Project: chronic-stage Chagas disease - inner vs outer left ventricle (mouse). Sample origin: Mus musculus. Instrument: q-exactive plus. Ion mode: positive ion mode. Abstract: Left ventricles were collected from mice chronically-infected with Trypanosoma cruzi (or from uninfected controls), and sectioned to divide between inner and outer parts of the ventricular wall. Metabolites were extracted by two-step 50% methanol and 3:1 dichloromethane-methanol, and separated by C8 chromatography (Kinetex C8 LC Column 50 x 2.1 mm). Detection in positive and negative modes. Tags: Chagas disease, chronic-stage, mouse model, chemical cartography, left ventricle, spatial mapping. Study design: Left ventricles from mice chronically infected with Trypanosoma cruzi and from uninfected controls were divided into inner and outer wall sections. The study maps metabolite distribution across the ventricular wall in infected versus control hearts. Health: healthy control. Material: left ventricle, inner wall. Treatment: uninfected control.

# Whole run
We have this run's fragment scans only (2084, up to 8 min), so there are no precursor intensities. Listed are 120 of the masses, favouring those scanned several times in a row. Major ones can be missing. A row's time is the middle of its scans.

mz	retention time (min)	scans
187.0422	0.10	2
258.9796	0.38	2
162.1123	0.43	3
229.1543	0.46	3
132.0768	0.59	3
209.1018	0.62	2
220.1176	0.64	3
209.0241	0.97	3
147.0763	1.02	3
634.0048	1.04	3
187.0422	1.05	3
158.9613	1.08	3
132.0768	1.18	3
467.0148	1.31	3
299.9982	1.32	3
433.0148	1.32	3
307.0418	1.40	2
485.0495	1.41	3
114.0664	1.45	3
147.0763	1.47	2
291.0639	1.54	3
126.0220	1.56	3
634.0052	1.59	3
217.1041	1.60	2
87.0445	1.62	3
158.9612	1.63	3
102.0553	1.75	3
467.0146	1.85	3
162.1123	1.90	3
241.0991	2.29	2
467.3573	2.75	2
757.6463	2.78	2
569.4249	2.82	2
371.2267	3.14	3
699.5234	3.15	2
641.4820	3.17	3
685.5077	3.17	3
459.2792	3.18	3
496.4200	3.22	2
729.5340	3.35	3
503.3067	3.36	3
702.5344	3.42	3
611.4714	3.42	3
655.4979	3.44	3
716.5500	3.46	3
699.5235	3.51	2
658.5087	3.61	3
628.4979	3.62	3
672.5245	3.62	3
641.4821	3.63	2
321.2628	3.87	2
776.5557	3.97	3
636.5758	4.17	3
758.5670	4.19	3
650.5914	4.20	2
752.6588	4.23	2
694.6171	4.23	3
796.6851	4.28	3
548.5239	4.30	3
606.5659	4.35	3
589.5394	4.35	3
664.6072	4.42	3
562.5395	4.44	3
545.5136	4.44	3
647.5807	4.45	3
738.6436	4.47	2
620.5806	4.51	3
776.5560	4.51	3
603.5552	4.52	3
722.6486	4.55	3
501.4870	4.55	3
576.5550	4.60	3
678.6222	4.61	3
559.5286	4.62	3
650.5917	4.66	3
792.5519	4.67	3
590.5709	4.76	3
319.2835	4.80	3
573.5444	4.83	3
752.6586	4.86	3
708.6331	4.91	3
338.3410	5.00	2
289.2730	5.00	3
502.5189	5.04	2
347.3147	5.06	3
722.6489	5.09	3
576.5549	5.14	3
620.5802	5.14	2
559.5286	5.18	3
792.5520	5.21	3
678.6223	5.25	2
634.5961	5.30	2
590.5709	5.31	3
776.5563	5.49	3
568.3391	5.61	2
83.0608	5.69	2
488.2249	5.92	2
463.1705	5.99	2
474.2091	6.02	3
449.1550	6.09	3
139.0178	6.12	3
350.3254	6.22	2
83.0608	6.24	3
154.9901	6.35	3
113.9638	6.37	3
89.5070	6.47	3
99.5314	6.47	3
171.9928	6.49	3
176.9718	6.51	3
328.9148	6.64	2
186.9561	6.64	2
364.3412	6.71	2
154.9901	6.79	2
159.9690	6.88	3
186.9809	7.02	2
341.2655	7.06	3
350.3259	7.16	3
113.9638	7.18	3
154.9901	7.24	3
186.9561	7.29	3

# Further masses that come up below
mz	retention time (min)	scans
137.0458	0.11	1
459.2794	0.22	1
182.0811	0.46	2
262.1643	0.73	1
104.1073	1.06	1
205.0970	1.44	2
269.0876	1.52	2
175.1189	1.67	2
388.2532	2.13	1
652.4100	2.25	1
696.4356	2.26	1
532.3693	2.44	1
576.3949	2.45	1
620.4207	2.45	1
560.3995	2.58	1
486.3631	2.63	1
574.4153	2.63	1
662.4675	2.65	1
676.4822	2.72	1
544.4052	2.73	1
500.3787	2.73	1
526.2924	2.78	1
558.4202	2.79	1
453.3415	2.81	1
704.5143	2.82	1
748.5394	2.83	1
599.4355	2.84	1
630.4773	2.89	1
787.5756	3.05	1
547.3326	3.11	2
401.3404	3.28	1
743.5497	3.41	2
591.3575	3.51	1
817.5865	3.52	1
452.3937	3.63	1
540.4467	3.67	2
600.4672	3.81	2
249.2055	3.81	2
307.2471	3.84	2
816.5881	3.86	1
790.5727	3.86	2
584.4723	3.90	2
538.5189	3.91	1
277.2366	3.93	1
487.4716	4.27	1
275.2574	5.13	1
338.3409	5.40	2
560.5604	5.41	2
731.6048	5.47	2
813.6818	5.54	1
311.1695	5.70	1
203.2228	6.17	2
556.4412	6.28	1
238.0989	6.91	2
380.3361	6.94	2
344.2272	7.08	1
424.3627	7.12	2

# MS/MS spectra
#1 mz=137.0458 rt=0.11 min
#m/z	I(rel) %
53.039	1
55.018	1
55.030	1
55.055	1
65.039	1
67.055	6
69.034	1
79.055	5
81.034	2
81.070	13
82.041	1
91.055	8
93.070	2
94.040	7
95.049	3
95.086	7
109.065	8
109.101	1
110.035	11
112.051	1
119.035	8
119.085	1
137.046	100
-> Likely Hypoxanthine, Oc1ncnc2nc[nH]c12 (C5H4N4O, [M+H]+).

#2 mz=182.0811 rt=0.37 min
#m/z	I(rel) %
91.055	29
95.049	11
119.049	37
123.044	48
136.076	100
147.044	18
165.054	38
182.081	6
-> [M+H]+, C9H11NO3, NC(Cc1ccc(O)cc1)C(=O)O, Tyrosine [level 2]. Class: Carboxylic acids and derivatives.
Peaks:
m/z 182.081 C9H12NO3+ precursor
m/z 165.054 C9H9O3+
m/z 147.044 C9H7O2+
m/z 136.076 C8H10NO+
m/z 123.044 C7H7O2+
m/z 119.049 C8H7O+
m/z 95.049 C6H7O+
m/z 91.055 C7H7+

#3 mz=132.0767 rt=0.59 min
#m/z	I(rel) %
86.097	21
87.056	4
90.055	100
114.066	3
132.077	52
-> Likely Creatine, CN(CC(=O)O)C(=N)N (C4H9N3O2, [M+H]+). Confidence 0.89. Likely class: Carboxylic acids and derivatives.
Peaks:
m/z 132.077 C4H10N3O2+ precursor
m/z 90.055 C3H8NO2+
m/z 87.056 C3H7N2O+
Chance of each structure for C4H9N3O2 [M+H]+:
Creatine, CN(CC(=O)O)C(=N)N 0.89
other 0.11

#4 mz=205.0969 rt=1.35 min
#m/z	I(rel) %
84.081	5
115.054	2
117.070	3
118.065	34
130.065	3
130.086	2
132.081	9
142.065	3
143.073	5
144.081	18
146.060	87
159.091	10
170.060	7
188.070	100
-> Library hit: Tryptophan; C11H12N2O2; [M+H]+; NC(Cc1c[nH]c2ccccc12)C(=O)O. A positional isomer or stereoisomer could give the same spectrum. Class: Organoheterocyclic compounds / Indoles and derivatives.
Peaks:
m/z 188.070 C11H10NO2+
m/z 170.060 C11H8NO+
m/z 159.091 C10H11N2+ tryptophan immonium
m/z 146.060 C9H8NO+
m/z 144.081 C10H10N+
m/z 142.065 C10H8N+
m/z 132.081 C9H10N+ (*Cc1c[nH]c2ccccc12)
m/z 130.065 C9H8N+ indolylmethyl (quinolinium)
m/z 118.065 C8H8N+ (*c1c[nH]c2ccccc12)
m/z 117.070 C9H9+
m/z 115.054 C9H7+

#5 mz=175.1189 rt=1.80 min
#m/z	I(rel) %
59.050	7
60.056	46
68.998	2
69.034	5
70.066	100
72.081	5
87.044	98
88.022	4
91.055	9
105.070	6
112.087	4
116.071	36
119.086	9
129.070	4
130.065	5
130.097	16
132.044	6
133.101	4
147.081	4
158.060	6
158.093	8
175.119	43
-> [M+H]+ of C6H14N4O2. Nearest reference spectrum Arginine, N=C(N)NCCCC(N)C(=O)O; the fit is partial, so an isomer is as likely. (Organic acids and derivatives / Carboxylic acids and derivatives).
Peaks:
m/z 175.119 C6H15N4O2+ precursor
m/z 158.093 C6H12N3O2+
m/z 130.097 C5H12N3O+
m/z 116.071 C5H10NO2+
m/z 112.087 C5H10N3+
m/z 72.081 C4H10N+
m/z 70.066 C4H8N+

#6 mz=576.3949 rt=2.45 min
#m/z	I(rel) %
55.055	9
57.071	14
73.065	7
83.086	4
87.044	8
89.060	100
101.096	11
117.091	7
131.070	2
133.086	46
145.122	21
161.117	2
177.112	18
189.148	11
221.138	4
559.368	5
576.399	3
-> Tentatively CCCCOCCOCCOCCOCCOCCOCCOCCOCCOCCOCCOCCO (C26H54O12, [M+NH4]+). Confidence 0.67. Likely class: Organooxygen compounds.
Peaks:
m/z 576.399 C26H58NO12+ precursor
m/z 559.368 C26H55O12+
m/z 189.148 C10H21O3+
m/z 145.122 C8H17O2+
m/z 117.091 C6H13O2+
m/z 101.096 C6H13O+
m/z 89.060 C4H9O2+
m/z 87.044 C4H7O2+
m/z 83.086 C6H11+
m/z 73.065 C4H9O+
m/z 57.071 C4H9+
m/z 55.055 C4H7+
Chance of each structure for C26H54O12 [M+NH4]+:
CCCCOCCOCCOCCOCCOCCOCCOCCOCCOCCOCCOCCO 0.67
other 0.33

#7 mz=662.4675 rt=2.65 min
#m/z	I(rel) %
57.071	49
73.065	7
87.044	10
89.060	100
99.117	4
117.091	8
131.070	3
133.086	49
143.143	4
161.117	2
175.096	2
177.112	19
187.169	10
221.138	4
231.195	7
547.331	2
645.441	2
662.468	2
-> Tentatively CCCCCCCOCCOCCOCCOCCOCCOCCOCCOCCOCCOCCOCCOCCO (C31H64O13, [M+NH4]+). Confidence 0.64. Likely class: Organooxygen compounds.
Peaks:
m/z 662.468 C31H68NO13+ precursor
m/z 231.195 C13H27O3+
m/z 221.138 C10H21O5+
m/z 187.169 C11H23O2+
m/z 117.091 C6H13O2+
m/z 99.117 C7H15+
m/z 89.060 C4H9O2+
m/z 87.044 C4H7O2+
m/z 73.065 C4H9O+
m/z 57.071 C4H9+
Chance of each structure for C31H64O13 [M+NH4]+:
CCCCCCCOCCOCCOCCOCCOCCOCCOCCOCCOCCOCCOCCOCCO 0.64
other 0.36

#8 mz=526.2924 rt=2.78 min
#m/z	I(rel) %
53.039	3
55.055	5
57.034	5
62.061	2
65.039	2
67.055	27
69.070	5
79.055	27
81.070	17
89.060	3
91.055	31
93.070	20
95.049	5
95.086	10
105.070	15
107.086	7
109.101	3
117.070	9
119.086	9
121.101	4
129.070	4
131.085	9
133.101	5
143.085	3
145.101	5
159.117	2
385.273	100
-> Lipid: LPE 22:6 (C27H44NO7P, [M+H]+).
Peaks:
m/z 145.101 C11H13+
m/z 131.085 C10H11+
m/z 129.070 C10H9+
m/z 121.101 C9H13+
m/z 119.086 C9H11+
m/z 117.070 C9H9+
m/z 107.086 C8H11+
m/z 105.070 C8H9+
m/z 95.086 C7H11+
m/z 95.049 C6H7O+
m/z 93.070 C7H9+
m/z 91.055 C7H7+
m/z 81.070 C6H9+
m/z 79.055 C6H7+
m/z 69.070 C5H9+
m/z 67.055 C5H7+
m/z 57.034 C3H5O+
m/z 55.055 C4H7+

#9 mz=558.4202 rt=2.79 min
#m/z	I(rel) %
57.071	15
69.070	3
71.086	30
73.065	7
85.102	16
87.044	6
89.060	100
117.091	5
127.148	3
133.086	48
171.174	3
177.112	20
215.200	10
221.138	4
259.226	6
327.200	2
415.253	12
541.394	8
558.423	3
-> Tentatively CCCCCCCCCOCCOCCOCCOCCOCCOCCOCCOCCOCCO (C27H56O10, [M+NH4]+). Confidence 0.53. Likely class: Organooxygen compounds.
Peaks:
m/z 558.423 C27H60NO10+ precursor
m/z 541.394 C27H57O10+
m/z 415.253 C18H39O10+
m/z 259.226 C15H31O3+
m/z 221.138 C10H21O5+
m/z 215.200 C13H27O2+
m/z 117.091 C6H13O2+
m/z 89.060 C4H9O2+
m/z 87.044 C4H7O2+
m/z 85.102 C6H13+
m/z 73.065 C4H9O+
m/z 71.086 C5H11+
m/z 57.071 C4H9+
Chance of each structure for C27H56O10 [M+NH4]+:
CCCCCCCCCOCCOCCOCCOCCOCCOCCOCCOCCOCCO 0.53
other 0.47

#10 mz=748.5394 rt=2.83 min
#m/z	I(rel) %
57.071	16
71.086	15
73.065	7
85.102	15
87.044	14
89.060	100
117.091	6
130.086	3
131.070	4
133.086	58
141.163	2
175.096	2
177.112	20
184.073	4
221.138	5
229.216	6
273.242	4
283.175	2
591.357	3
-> [M+NH4]+ of C36H74O14; a weak lead is CCCCCCCCCCOCCOCCOCCOCCOCCOCCOCCOCCOCCOCCOCCOCCOCCO or something close to it. Confidence 0.60. Likely class: Organooxygen compounds.
Peaks:
m/z 273.242 C16H33O3+
m/z 229.216 C14H29O2+
m/z 221.138 C10H21O5+
m/z 131.070 C6H11O3+
m/z 117.091 C6H13O2+
m/z 89.060 C4H9O2+
m/z 87.044 C4H7O2+
m/z 85.102 C6H13+
m/z 73.065 C4H9O+
m/z 71.086 C5H11+
m/z 57.071 C4H9+

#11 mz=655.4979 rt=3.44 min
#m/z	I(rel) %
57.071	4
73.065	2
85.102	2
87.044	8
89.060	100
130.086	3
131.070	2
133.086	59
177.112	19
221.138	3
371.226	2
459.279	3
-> [M+H]+ of C34H70O11; a weak lead is CCCCCCCCCCCCCCOCCOCCOCCOCCOCCOCCOCCOCCOCCOCCO or something close to it. Confidence 0.55. Likely class: Organooxygen compounds.
Peaks:
m/z 89.060 C4H9O2+
m/z 87.044 C4H7O2+
m/z 57.071 C4H9+

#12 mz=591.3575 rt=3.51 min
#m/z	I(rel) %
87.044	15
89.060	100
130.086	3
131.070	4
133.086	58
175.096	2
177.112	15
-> HO-PEG13-OH, C26H54O14, [M+H]+, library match (level 2). SMILES OCCOCCOCCOCCOCCOCCOCCOCCOCCOCCOCCOCCOCCO.
Peaks:
m/z 175.096 C8H15O4+
m/z 131.070 C6H11O3+
m/z 89.060 C4H9O2+ (*CCOCCO)
m/z 87.044 C4H7O2+

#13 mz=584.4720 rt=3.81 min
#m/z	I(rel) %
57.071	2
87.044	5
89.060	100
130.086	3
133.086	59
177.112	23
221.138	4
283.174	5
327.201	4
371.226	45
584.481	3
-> [M+NH4]+ of C30H62O9; a weak lead is CCCCCCCCCCCCCCOCCOCCOCCOCCOCCOCCOCCOCCO or something close to it. Confidence 0.60. Likely class: Organooxygen compounds.
Peaks:
m/z 584.481 C30H66NO9+ precursor
m/z 371.226 C16H35O9+
m/z 283.174 C12H27O7+
m/z 221.138 C10H21O5+
m/z 89.060 C4H9O2+
m/z 87.044 C4H7O2+

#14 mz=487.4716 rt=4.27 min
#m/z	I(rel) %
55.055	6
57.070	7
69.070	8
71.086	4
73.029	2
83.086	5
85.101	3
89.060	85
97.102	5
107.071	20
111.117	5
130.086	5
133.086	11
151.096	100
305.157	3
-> [M+H]+ of C30H62O4; a weak lead is 2-[2-(2-tetracosoxyethoxy)ethoxy]ethanol, CCCCCCCCCCCCCCCCCCCCCCCCOCCOCCOCCO or something close to it. Confidence 0.50.
Peaks:
m/z 151.096 C6H15O4+
m/z 111.117 C8H15+
m/z 107.071 C4H11O3+
m/z 97.102 C7H13+
m/z 83.086 C6H11+
m/z 69.070 C5H9+
m/z 57.070 C4H9+
m/z 55.055 C4H7+
Chance of each structure for C30H62O4 [M+H]+:
2-[2-(2-tetracosoxyethoxy)ethoxy]ethanol, CCCCCCCCCCCCCCCCCCCCCCCCOCCOCCOCCO 0.39
1-[2-[2-(2-dodecoxyethoxy)ethoxy]ethoxy]dodecane, CCCCCCCCCCCCOCCOCCOCCOCCCCCCCCCCCC 0.23
1-[2-[2-(2-octoxyethoxy)ethoxy]ethoxy]hexadecane, CCCCCCCCCCCCCCCCOCCOCCOCCOCCCCCCCC 0.03
other 0.35

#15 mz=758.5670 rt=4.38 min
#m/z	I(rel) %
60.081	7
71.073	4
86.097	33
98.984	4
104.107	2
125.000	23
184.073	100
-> [M+H]+ of PC 34:2, C42H80NO8P (rule-based lipid annotation). Only the total of carbons and double bonds is known.
Peaks:
m/z 184.073 C5H15NO4P+
m/z 125.000 C2H6O4P+
m/z 86.097 C5H12N+
m/z 60.081 C3H10N+

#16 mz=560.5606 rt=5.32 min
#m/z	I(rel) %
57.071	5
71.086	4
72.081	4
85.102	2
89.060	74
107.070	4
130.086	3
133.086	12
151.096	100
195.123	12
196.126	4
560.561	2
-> [M+NH4]+ of C34H70O4; a weak lead is 2-[2-(2-octacosoxyethoxy)ethoxy]ethanol, CCCCCCCCCCCCCCCCCCCCCCCCCCCCOCCOCCOCCO or something close to it. Confidence 0.56. Likely class: Organooxygen compounds.
Peaks:
m/z 560.561 C34H74NO4+ precursor
m/z 151.096 C6H15O4+
m/z 107.070 C4H11O3+
m/z 57.071 C4H9+

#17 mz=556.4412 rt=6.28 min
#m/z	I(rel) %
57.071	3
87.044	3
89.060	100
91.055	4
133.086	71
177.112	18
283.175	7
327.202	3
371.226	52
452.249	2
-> [M+NH4]+ of C28H58O9; probably Octaethylene glycol monododecyl ether, CCCCCCCCCCCCOCCOCCOCCOCCOCCOCCOCCOCCO or a near isomer. Confidence 0.75. Likely class: Organooxygen compounds.
Peaks:
m/z 283.175 C12H27O7+
m/z 91.055 C7H7+
m/z 89.060 C4H9O2+

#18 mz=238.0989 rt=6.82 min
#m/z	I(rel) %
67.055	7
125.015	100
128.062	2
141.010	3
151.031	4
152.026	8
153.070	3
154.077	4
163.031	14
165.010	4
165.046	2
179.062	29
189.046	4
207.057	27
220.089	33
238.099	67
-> Level 2: Ketamine | C13H16ClNO | [M+H]+ | N(C)C1(c2ccccc2Cl)CCCCC1=O Isomers are not excluded. Belongs to Benzenoids / Benzene and substituted derivatives.
Peaks:
m/z 238.099 C13H17ClNO+ precursor
m/z 220.089 C13H15ClN+
m/z 207.057 C12H12ClO+
m/z 189.046 C12H10Cl+
m/z 179.062 C11H12Cl+
m/z 165.046 C10H10Cl+
m/z 165.010 C9H6ClO+
m/z 163.031 C10H8Cl+
m/z 152.026 C8H7ClN+
m/z 151.031 C9H8Cl+
m/z 141.010 C7H6ClO+
m/z 125.015 C7H6Cl+ chlorobenzyl
m/z 67.055 C5H7+

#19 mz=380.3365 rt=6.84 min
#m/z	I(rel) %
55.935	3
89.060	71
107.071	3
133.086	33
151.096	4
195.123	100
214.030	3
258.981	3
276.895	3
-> [M+NH4]+ of C20H42O5; a weak lead is 3,6,9,12-Tetraoxatetracosan-1-ol, CCCCCCCCCCCCOCCOCCOCCOCCO or something close to it. Confidence 0.69. Likely class: Organooxygen compounds.
Peaks:
m/z 195.123 C8H19O5+

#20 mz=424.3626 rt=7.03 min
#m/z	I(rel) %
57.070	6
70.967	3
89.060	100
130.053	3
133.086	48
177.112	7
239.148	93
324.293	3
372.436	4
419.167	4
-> [M+NH4]+ of C22H46O6; probably Laureth-5, CCCCCCCCCCCCOCCOCCOCCOCCOCCO or a near isomer. Confidence 0.77. Likely class: Organooxygen compounds.
Peaks:
m/z 57.070 C4H9+
Chance of each structure for C22H46O6 [M+NH4]+:
Laureth-5, CCCCCCCCCCCCOCCOCCOCCOCCOCCO 0.38
CCCCCCCCCCC(C)OCCOCCOCCOCCOCCO 0.17
CCCCCCCCCC(CC)OCCOCCOCCOCCOCCO 0.09
CCCCCCCC(CCCC)OCCOCCOCCOCCOCCO 0.04
other 0.32

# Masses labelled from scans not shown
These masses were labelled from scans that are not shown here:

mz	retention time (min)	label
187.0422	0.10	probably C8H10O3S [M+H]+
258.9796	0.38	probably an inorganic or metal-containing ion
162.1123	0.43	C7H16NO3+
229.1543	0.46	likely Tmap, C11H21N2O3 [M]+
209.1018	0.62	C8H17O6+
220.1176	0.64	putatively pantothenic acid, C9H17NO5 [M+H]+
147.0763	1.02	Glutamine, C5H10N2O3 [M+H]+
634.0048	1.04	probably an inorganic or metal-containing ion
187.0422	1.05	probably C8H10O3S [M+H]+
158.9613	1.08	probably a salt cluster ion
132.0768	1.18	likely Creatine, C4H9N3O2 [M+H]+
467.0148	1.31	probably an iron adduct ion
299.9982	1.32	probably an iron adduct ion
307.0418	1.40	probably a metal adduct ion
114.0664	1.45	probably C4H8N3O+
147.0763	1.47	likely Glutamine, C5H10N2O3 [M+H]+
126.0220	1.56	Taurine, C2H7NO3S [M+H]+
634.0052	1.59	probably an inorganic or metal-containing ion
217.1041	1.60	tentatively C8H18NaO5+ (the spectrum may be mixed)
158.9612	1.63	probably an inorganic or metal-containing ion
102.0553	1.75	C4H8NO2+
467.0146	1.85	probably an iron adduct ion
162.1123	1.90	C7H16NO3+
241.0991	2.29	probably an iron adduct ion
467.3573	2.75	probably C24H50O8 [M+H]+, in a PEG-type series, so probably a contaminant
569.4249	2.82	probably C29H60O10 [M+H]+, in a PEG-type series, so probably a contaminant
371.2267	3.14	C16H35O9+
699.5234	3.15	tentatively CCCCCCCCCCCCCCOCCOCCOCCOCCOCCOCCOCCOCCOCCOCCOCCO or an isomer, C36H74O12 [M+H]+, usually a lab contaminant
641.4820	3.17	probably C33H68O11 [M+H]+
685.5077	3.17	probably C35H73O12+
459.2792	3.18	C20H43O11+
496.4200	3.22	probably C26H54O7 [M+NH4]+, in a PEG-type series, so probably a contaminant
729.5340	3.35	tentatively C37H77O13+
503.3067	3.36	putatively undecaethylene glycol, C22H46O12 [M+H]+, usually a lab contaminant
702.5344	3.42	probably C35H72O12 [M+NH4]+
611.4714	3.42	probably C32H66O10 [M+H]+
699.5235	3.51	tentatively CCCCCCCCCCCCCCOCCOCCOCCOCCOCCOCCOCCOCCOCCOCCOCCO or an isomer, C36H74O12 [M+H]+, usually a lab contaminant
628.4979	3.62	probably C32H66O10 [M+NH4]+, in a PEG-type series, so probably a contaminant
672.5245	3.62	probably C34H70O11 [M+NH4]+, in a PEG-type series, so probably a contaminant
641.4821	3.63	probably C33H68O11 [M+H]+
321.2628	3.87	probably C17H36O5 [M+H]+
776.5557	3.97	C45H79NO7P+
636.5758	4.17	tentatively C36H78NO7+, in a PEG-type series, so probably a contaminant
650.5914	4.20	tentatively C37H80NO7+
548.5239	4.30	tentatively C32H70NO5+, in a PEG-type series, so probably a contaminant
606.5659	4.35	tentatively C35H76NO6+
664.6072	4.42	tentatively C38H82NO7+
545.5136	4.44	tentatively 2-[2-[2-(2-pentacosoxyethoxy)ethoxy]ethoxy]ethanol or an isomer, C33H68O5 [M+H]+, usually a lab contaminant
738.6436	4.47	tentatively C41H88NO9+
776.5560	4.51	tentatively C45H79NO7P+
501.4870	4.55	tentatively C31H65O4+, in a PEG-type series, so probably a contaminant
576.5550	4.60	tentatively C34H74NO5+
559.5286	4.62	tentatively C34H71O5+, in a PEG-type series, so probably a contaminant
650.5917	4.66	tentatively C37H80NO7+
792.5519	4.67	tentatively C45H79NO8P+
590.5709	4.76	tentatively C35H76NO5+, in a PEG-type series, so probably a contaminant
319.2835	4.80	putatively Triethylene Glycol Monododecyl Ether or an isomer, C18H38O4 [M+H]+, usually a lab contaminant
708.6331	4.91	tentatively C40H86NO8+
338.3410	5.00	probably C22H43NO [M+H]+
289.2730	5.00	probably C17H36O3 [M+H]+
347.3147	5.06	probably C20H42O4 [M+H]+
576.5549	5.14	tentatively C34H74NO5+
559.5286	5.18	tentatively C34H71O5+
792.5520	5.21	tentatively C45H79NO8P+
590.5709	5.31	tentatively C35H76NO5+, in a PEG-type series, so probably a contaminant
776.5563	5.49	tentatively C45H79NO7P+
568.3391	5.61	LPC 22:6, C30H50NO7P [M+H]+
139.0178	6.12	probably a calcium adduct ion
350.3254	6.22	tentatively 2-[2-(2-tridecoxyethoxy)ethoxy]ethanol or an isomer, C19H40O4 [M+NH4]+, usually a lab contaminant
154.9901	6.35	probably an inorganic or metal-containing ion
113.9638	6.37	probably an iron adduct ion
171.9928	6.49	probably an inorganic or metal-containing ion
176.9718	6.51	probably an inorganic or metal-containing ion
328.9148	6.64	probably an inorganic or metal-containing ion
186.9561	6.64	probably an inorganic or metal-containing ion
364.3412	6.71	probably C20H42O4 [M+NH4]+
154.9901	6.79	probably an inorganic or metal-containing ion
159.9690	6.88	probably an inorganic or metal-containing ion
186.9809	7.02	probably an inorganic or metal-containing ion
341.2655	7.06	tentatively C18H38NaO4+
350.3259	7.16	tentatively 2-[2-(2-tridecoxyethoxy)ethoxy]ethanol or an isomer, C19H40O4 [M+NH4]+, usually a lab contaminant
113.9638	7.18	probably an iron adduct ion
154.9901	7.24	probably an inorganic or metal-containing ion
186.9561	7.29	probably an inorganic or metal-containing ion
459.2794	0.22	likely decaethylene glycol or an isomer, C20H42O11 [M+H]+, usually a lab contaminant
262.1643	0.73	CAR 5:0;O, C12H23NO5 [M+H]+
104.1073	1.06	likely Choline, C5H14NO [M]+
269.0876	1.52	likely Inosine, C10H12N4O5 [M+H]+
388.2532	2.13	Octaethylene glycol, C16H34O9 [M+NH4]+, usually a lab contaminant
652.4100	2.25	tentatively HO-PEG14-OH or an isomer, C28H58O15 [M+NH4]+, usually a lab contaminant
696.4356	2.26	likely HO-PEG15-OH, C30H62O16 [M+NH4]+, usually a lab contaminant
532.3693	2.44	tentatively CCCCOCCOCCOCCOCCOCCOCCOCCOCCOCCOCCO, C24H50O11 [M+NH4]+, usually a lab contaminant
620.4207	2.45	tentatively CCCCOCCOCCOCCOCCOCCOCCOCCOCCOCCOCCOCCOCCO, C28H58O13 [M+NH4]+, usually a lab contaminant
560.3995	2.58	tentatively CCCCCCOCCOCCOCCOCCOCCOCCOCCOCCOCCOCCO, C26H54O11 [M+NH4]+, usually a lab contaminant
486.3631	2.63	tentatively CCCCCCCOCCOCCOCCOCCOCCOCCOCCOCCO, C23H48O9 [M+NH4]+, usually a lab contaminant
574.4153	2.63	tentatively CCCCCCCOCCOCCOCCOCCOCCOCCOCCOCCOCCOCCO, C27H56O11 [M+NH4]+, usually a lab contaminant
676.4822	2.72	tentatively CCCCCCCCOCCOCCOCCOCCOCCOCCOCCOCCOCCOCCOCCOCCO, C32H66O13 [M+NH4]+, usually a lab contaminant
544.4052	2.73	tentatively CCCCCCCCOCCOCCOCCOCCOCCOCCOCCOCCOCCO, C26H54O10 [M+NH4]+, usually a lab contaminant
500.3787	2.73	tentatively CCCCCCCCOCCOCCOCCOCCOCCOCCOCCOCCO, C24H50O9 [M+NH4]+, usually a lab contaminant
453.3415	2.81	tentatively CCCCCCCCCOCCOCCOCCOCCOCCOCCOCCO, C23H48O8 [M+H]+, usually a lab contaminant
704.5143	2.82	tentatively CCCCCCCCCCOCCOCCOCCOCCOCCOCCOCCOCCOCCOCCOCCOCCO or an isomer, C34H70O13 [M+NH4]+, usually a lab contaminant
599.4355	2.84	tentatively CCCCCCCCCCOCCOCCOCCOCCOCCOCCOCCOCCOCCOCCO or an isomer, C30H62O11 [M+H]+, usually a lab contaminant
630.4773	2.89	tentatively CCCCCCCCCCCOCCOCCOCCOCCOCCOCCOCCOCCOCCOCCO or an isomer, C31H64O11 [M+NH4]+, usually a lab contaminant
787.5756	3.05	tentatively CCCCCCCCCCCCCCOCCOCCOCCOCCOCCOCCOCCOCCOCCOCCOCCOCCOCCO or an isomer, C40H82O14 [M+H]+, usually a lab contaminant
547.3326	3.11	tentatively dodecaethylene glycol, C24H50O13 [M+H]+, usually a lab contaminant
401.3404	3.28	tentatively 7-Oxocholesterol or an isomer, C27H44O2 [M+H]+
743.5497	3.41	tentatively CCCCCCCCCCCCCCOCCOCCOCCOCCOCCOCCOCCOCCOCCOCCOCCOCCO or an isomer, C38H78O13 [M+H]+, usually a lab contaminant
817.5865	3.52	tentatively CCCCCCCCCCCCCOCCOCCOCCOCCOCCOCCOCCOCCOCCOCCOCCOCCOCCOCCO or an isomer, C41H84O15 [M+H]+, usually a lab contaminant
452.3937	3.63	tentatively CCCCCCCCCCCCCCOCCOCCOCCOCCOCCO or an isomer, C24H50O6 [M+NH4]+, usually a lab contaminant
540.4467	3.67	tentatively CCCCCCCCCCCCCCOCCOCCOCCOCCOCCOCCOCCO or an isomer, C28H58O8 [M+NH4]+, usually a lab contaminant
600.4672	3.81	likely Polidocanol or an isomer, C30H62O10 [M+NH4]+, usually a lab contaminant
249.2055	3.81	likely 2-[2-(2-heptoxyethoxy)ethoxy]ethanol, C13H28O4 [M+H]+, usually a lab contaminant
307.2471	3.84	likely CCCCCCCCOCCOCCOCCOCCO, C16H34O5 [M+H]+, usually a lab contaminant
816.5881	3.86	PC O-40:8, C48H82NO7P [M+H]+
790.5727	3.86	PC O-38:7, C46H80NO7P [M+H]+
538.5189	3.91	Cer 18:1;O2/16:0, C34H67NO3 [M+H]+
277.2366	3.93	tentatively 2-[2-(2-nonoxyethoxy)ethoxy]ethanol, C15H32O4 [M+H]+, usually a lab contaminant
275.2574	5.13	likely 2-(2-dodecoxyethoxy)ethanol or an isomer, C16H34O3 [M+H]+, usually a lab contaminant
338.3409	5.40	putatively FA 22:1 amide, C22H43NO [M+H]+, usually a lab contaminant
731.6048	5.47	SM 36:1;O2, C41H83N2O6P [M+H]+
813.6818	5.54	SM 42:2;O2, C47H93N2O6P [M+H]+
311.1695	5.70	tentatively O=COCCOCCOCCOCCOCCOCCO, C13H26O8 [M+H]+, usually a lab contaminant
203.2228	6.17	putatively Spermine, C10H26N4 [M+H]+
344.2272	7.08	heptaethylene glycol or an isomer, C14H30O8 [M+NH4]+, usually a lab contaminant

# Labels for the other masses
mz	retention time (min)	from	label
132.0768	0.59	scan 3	likely Creatine, C4H9N3O2 [M+H]+
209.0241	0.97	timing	probably [M+Na]+ of the molecule that gives 187.0422 (C8H10O3S)
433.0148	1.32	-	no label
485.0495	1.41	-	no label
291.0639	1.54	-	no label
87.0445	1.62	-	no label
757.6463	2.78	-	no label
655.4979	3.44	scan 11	tentatively CCCCCCCCCCCCCCOCCOCCOCCOCCOCCOCCOCCOCCOCCOCCO or an isomer, C34H70O11 [M+H]+, usually a lab contaminant
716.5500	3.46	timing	probably [M+NH4]+ of the molecule that gives 699.5235 (C36H74O12), usually a lab contaminant
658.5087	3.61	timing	probably [M+NH4]+ of the molecule that gives 641.4821 (C33H68O11)
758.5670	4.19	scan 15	PC 34:2, C42H80NO8P [M+H]+
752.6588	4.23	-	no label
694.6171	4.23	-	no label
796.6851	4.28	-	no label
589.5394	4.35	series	probably a PEG-type polymer or detergent, in a series with steps of C2H4O
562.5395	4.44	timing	probably [M+NH4]+ of the molecule that gives 545.5136 (C33H68O5), usually a lab contaminant
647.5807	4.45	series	probably a PEG-type polymer or detergent, in a series with steps of C2H4O
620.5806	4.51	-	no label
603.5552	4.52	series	probably a PEG-type polymer or detergent, in a series with steps of C2H4O
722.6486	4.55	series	probably a PEG-type polymer or detergent, in a series with steps of C2H4O
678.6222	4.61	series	probably a PEG-type polymer or detergent, in a series with steps of C2H4O
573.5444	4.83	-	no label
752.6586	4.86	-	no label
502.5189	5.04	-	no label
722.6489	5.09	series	probably a PEG-type polymer or detergent, in a series with steps of C2H4O
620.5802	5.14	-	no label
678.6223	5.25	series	probably a PEG-type polymer or detergent, in a series with steps of C2H4O
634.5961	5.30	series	probably a PEG-type polymer or detergent, in a series with steps of C2H4O
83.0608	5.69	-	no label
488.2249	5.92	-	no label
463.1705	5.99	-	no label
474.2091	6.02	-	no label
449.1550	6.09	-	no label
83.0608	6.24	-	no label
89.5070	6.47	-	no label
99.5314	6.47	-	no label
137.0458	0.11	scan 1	likely Hypoxanthine, C5H4N4O [M+H]+
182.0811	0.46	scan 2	putatively Tyrosine, C9H11NO3 [M+H]+
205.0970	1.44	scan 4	putatively Tryptophan, C11H12N2O2 [M+H]+
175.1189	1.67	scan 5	tentatively Arginine or an isomer, C6H14N4O2 [M+H]+
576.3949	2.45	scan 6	tentatively CCCCOCCOCCOCCOCCOCCOCCOCCOCCOCCOCCOCCO, C26H54O12 [M+NH4]+, usually a lab contaminant
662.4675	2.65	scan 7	tentatively CCCCCCCOCCOCCOCCOCCOCCOCCOCCOCCOCCOCCOCCOCCO, C31H64O13 [M+NH4]+, usually a lab contaminant
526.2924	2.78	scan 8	LPE 22:6, C27H44NO7P [M+H]+
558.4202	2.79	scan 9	tentatively CCCCCCCCCOCCOCCOCCOCCOCCOCCOCCOCCOCCO, C27H56O10 [M+NH4]+, usually a lab contaminant
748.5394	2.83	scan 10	tentatively CCCCCCCCCCOCCOCCOCCOCCOCCOCCOCCOCCOCCOCCOCCOCCOCCO or an isomer, C36H74O14 [M+NH4]+, usually a lab contaminant
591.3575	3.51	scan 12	putatively HO-PEG13-OH, C26H54O14 [M+H]+, usually a lab contaminant
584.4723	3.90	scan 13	tentatively CCCCCCCCCCCCCCOCCOCCOCCOCCOCCOCCOCCOCCO or an isomer, C30H62O9 [M+NH4]+, usually a lab contaminant
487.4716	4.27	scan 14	tentatively 2-[2-(2-tetracosoxyethoxy)ethoxy]ethanol or an isomer, C30H62O4 [M+H]+, usually a lab contaminant
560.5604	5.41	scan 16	tentatively 2-[2-(2-octacosoxyethoxy)ethoxy]ethanol or an isomer, C34H70O4 [M+NH4]+, usually a lab contaminant
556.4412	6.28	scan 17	likely Octaethylene glycol monododecyl ether or an isomer, C28H58O9 [M+NH4]+, usually a lab contaminant
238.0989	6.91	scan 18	putatively Ketamine, C13H16ClNO [M+H]+
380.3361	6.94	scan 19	tentatively 3,6,9,12-Tetraoxatetracosan-1-ol or an isomer, C20H42O5 [M+NH4]+, usually a lab contaminant
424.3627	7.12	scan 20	likely Laureth-5 or an isomer, C22H46O6 [M+NH4]+, usually a lab contaminant

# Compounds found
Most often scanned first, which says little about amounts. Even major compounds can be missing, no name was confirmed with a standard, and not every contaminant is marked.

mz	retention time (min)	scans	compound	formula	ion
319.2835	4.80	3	putatively Triethylene Glycol Monododecyl Ether or an isomer, usually a lab contaminant	C18H38O4	[M+H]+
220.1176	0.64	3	putatively pantothenic acid	C9H17NO5	[M+H]+
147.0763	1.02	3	Glutamine	C5H10N2O3	[M+H]+
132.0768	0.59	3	likely Creatine	C4H9N3O2	[M+H]+
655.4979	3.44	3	tentatively CCCCCCCCCCCCCCOCCOCCOCCOCCOCCOCCOCCOCCOCCOCCO or an isomer, usually a lab contaminant	C34H70O11	[M+H]+
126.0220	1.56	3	Taurine	C2H7NO3S	[M+H]+
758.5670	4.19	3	PC 34:2	C42H80NO8P	[M+H]+
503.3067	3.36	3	putatively undecaethylene glycol, usually a lab contaminant	C22H46O12	[M+H]+
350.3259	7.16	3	tentatively 2-[2-(2-tridecoxyethoxy)ethoxy]ethanol or an isomer, usually a lab contaminant	C19H40O4	[M+NH4]+
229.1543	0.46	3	likely Tmap	C11H21N2O3	[M]+
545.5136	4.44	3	tentatively 2-[2-[2-(2-pentacosoxyethoxy)ethoxy]ethoxy]ethanol or an isomer, usually a lab contaminant	C33H68O5	[M+H]+
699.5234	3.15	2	tentatively CCCCCCCCCCCCCCOCCOCCOCCOCCOCCOCCOCCOCCOCCOCCOCCO or an isomer, usually a lab contaminant	C36H74O12	[M+H]+
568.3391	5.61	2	LPC 22:6	C30H50NO7P	[M+H]+
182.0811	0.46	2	putatively Tyrosine	C9H11NO3	[M+H]+
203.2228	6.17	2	putatively Spermine	C10H26N4	[M+H]+
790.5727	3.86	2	PC O-38:7	C46H80NO7P	[M+H]+
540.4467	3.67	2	tentatively CCCCCCCCCCCCCCOCCOCCOCCOCCOCCOCCOCCO or an isomer, usually a lab contaminant	C28H58O8	[M+NH4]+
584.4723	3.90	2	tentatively CCCCCCCCCCCCCCOCCOCCOCCOCCOCCOCCOCCOCCO or an isomer, usually a lab contaminant	C30H62O9	[M+NH4]+
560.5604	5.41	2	tentatively 2-[2-(2-octacosoxyethoxy)ethoxy]ethanol or an isomer, usually a lab contaminant	C34H70O4	[M+NH4]+
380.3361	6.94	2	tentatively 3,6,9,12-Tetraoxatetracosan-1-ol or an isomer, usually a lab contaminant	C20H42O5	[M+NH4]+
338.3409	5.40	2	putatively FA 22:1 amide, usually a lab contaminant	C22H43NO	[M+H]+
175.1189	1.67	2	tentatively Arginine or an isomer	C6H14N4O2	[M+H]+
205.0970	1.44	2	putatively Tryptophan	C11H12N2O2	[M+H]+
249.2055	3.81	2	likely 2-[2-(2-heptoxyethoxy)ethoxy]ethanol, usually a lab contaminant	C13H28O4	[M+H]+
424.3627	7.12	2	likely Laureth-5 or an isomer, usually a lab contaminant	C22H46O6	[M+NH4]+
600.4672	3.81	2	likely Polidocanol or an isomer, usually a lab contaminant	C30H62O10	[M+NH4]+
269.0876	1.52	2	likely Inosine	C10H12N4O5	[M+H]+
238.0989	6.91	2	putatively Ketamine	C13H16ClNO	[M+H]+
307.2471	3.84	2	likely CCCCCCCCOCCOCCOCCOCCO, usually a lab contaminant	C16H34O5	[M+H]+
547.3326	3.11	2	tentatively dodecaethylene glycol, usually a lab contaminant	C24H50O13	[M+H]+
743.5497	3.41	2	tentatively CCCCCCCCCCCCCCOCCOCCOCCOCCOCCOCCOCCOCCOCCOCCOCCOCCO or an isomer, usually a lab contaminant	C38H78O13	[M+H]+
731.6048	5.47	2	SM 36:1;O2	C41H83N2O6P	[M+H]+
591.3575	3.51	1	putatively HO-PEG13-OH, usually a lab contaminant	C26H54O14	[M+H]+
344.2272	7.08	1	heptaethylene glycol or an isomer, usually a lab contaminant	C14H30O8	[M+NH4]+
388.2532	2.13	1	Octaethylene glycol, usually a lab contaminant	C16H34O9	[M+NH4]+
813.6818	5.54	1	SM 42:2;O2	C47H93N2O6P	[M+H]+
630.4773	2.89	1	tentatively CCCCCCCCCCCOCCOCCOCCOCCOCCOCCOCCOCCOCCOCCO or an isomer, usually a lab contaminant	C31H64O11	[M+NH4]+
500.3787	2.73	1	tentatively CCCCCCCCOCCOCCOCCOCCOCCOCCOCCOCCO, usually a lab contaminant	C24H50O9	[M+NH4]+
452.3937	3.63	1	tentatively CCCCCCCCCCCCCCOCCOCCOCCOCCOCCO or an isomer, usually a lab contaminant	C24H50O6	[M+NH4]+
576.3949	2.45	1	tentatively CCCCOCCOCCOCCOCCOCCOCCOCCOCCOCCOCCOCCO, usually a lab contaminant	C26H54O12	[M+NH4]+
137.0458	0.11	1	likely Hypoxanthine	C5H4N4O	[M+H]+
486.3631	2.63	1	tentatively CCCCCCCOCCOCCOCCOCCOCCOCCOCCOCCO, usually a lab contaminant	C23H48O9	[M+NH4]+
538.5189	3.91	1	Cer 18:1;O2/16:0	C34H67NO3	[M+H]+
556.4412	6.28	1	likely Octaethylene glycol monododecyl ether or an isomer, usually a lab contaminant	C28H58O9	[M+NH4]+
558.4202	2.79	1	tentatively CCCCCCCCCOCCOCCOCCOCCOCCOCCOCCOCCOCCO, usually a lab contaminant	C27H56O10	[M+NH4]+
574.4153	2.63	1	tentatively CCCCCCCOCCOCCOCCOCCOCCOCCOCCOCCOCCOCCO, usually a lab contaminant	C27H56O11	[M+NH4]+
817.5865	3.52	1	tentatively CCCCCCCCCCCCCOCCOCCOCCOCCOCCOCCOCCOCCOCCOCCOCCOCCOCCOCCO or an isomer, usually a lab contaminant	C41H84O15	[M+H]+
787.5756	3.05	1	tentatively CCCCCCCCCCCCCCOCCOCCOCCOCCOCCOCCOCCOCCOCCOCCOCCOCCOCCO or an isomer, usually a lab contaminant	C40H82O14	[M+H]+
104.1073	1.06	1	likely Choline	C5H14NO	[M]+
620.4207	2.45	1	tentatively CCCCOCCOCCOCCOCCOCCOCCOCCOCCOCCOCCOCCOCCO, usually a lab contaminant	C28H58O13	[M+NH4]+
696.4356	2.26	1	likely HO-PEG15-OH, usually a lab contaminant	C30H62O16	[M+NH4]+
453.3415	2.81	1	tentatively CCCCCCCCCOCCOCCOCCOCCOCCOCCOCCO, usually a lab contaminant	C23H48O8	[M+H]+
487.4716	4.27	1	tentatively 2-[2-(2-tetracosoxyethoxy)ethoxy]ethanol or an isomer, usually a lab contaminant	C30H62O4	[M+H]+
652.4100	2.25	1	tentatively HO-PEG14-OH or an isomer, usually a lab contaminant	C28H58O15	[M+NH4]+
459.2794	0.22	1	likely decaethylene glycol or an isomer, usually a lab contaminant	C20H42O11	[M+H]+
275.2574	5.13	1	likely 2-(2-dodecoxyethoxy)ethanol or an isomer, usually a lab contaminant	C16H34O3	[M+H]+
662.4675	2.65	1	tentatively CCCCCCCOCCOCCOCCOCCOCCOCCOCCOCCOCCOCCOCCOCCO, usually a lab contaminant	C31H64O13	[M+NH4]+
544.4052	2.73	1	tentatively CCCCCCCCOCCOCCOCCOCCOCCOCCOCCOCCOCCO, usually a lab contaminant	C26H54O10	[M+NH4]+
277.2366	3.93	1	tentatively 2-[2-(2-nonoxyethoxy)ethoxy]ethanol, usually a lab contaminant	C15H32O4	[M+H]+
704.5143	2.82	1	tentatively CCCCCCCCCCOCCOCCOCCOCCOCCOCCOCCOCCOCCOCCOCCOCCO or an isomer, usually a lab contaminant	C34H70O13	[M+NH4]+
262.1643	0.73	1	CAR 5:0;O	C12H23NO5	[M+H]+
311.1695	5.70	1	tentatively O=COCCOCCOCCOCCOCCOCCO, usually a lab contaminant	C13H26O8	[M+H]+
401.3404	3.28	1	tentatively 7-Oxocholesterol or an isomer	C27H44O2	[M+H]+
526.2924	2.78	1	LPE 22:6	C27H44NO7P	[M+H]+
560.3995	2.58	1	tentatively CCCCCCOCCOCCOCCOCCOCCOCCOCCOCCOCCOCCO, usually a lab contaminant	C26H54O11	[M+NH4]+
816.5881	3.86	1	PC O-40:8	C48H82NO7P	[M+H]+
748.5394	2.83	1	tentatively CCCCCCCCCCOCCOCCOCCOCCOCCOCCOCCOCCOCCOCCOCCOCCOCCO or an isomer, usually a lab contaminant	C36H74O14	[M+NH4]+
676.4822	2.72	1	tentatively CCCCCCCCOCCOCCOCCOCCOCCOCCOCCOCCOCCOCCOCCOCCO, usually a lab contaminant	C32H66O13	[M+NH4]+
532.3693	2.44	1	tentatively CCCCOCCOCCOCCOCCOCCOCCOCCOCCOCCOCCO, usually a lab contaminant	C24H50O11	[M+NH4]+
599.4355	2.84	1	tentatively CCCCCCCCCCOCCOCCOCCOCCOCCOCCOCCOCCOCCOCCO or an isomer, usually a lab contaminant	C30H62O11	[M+H]+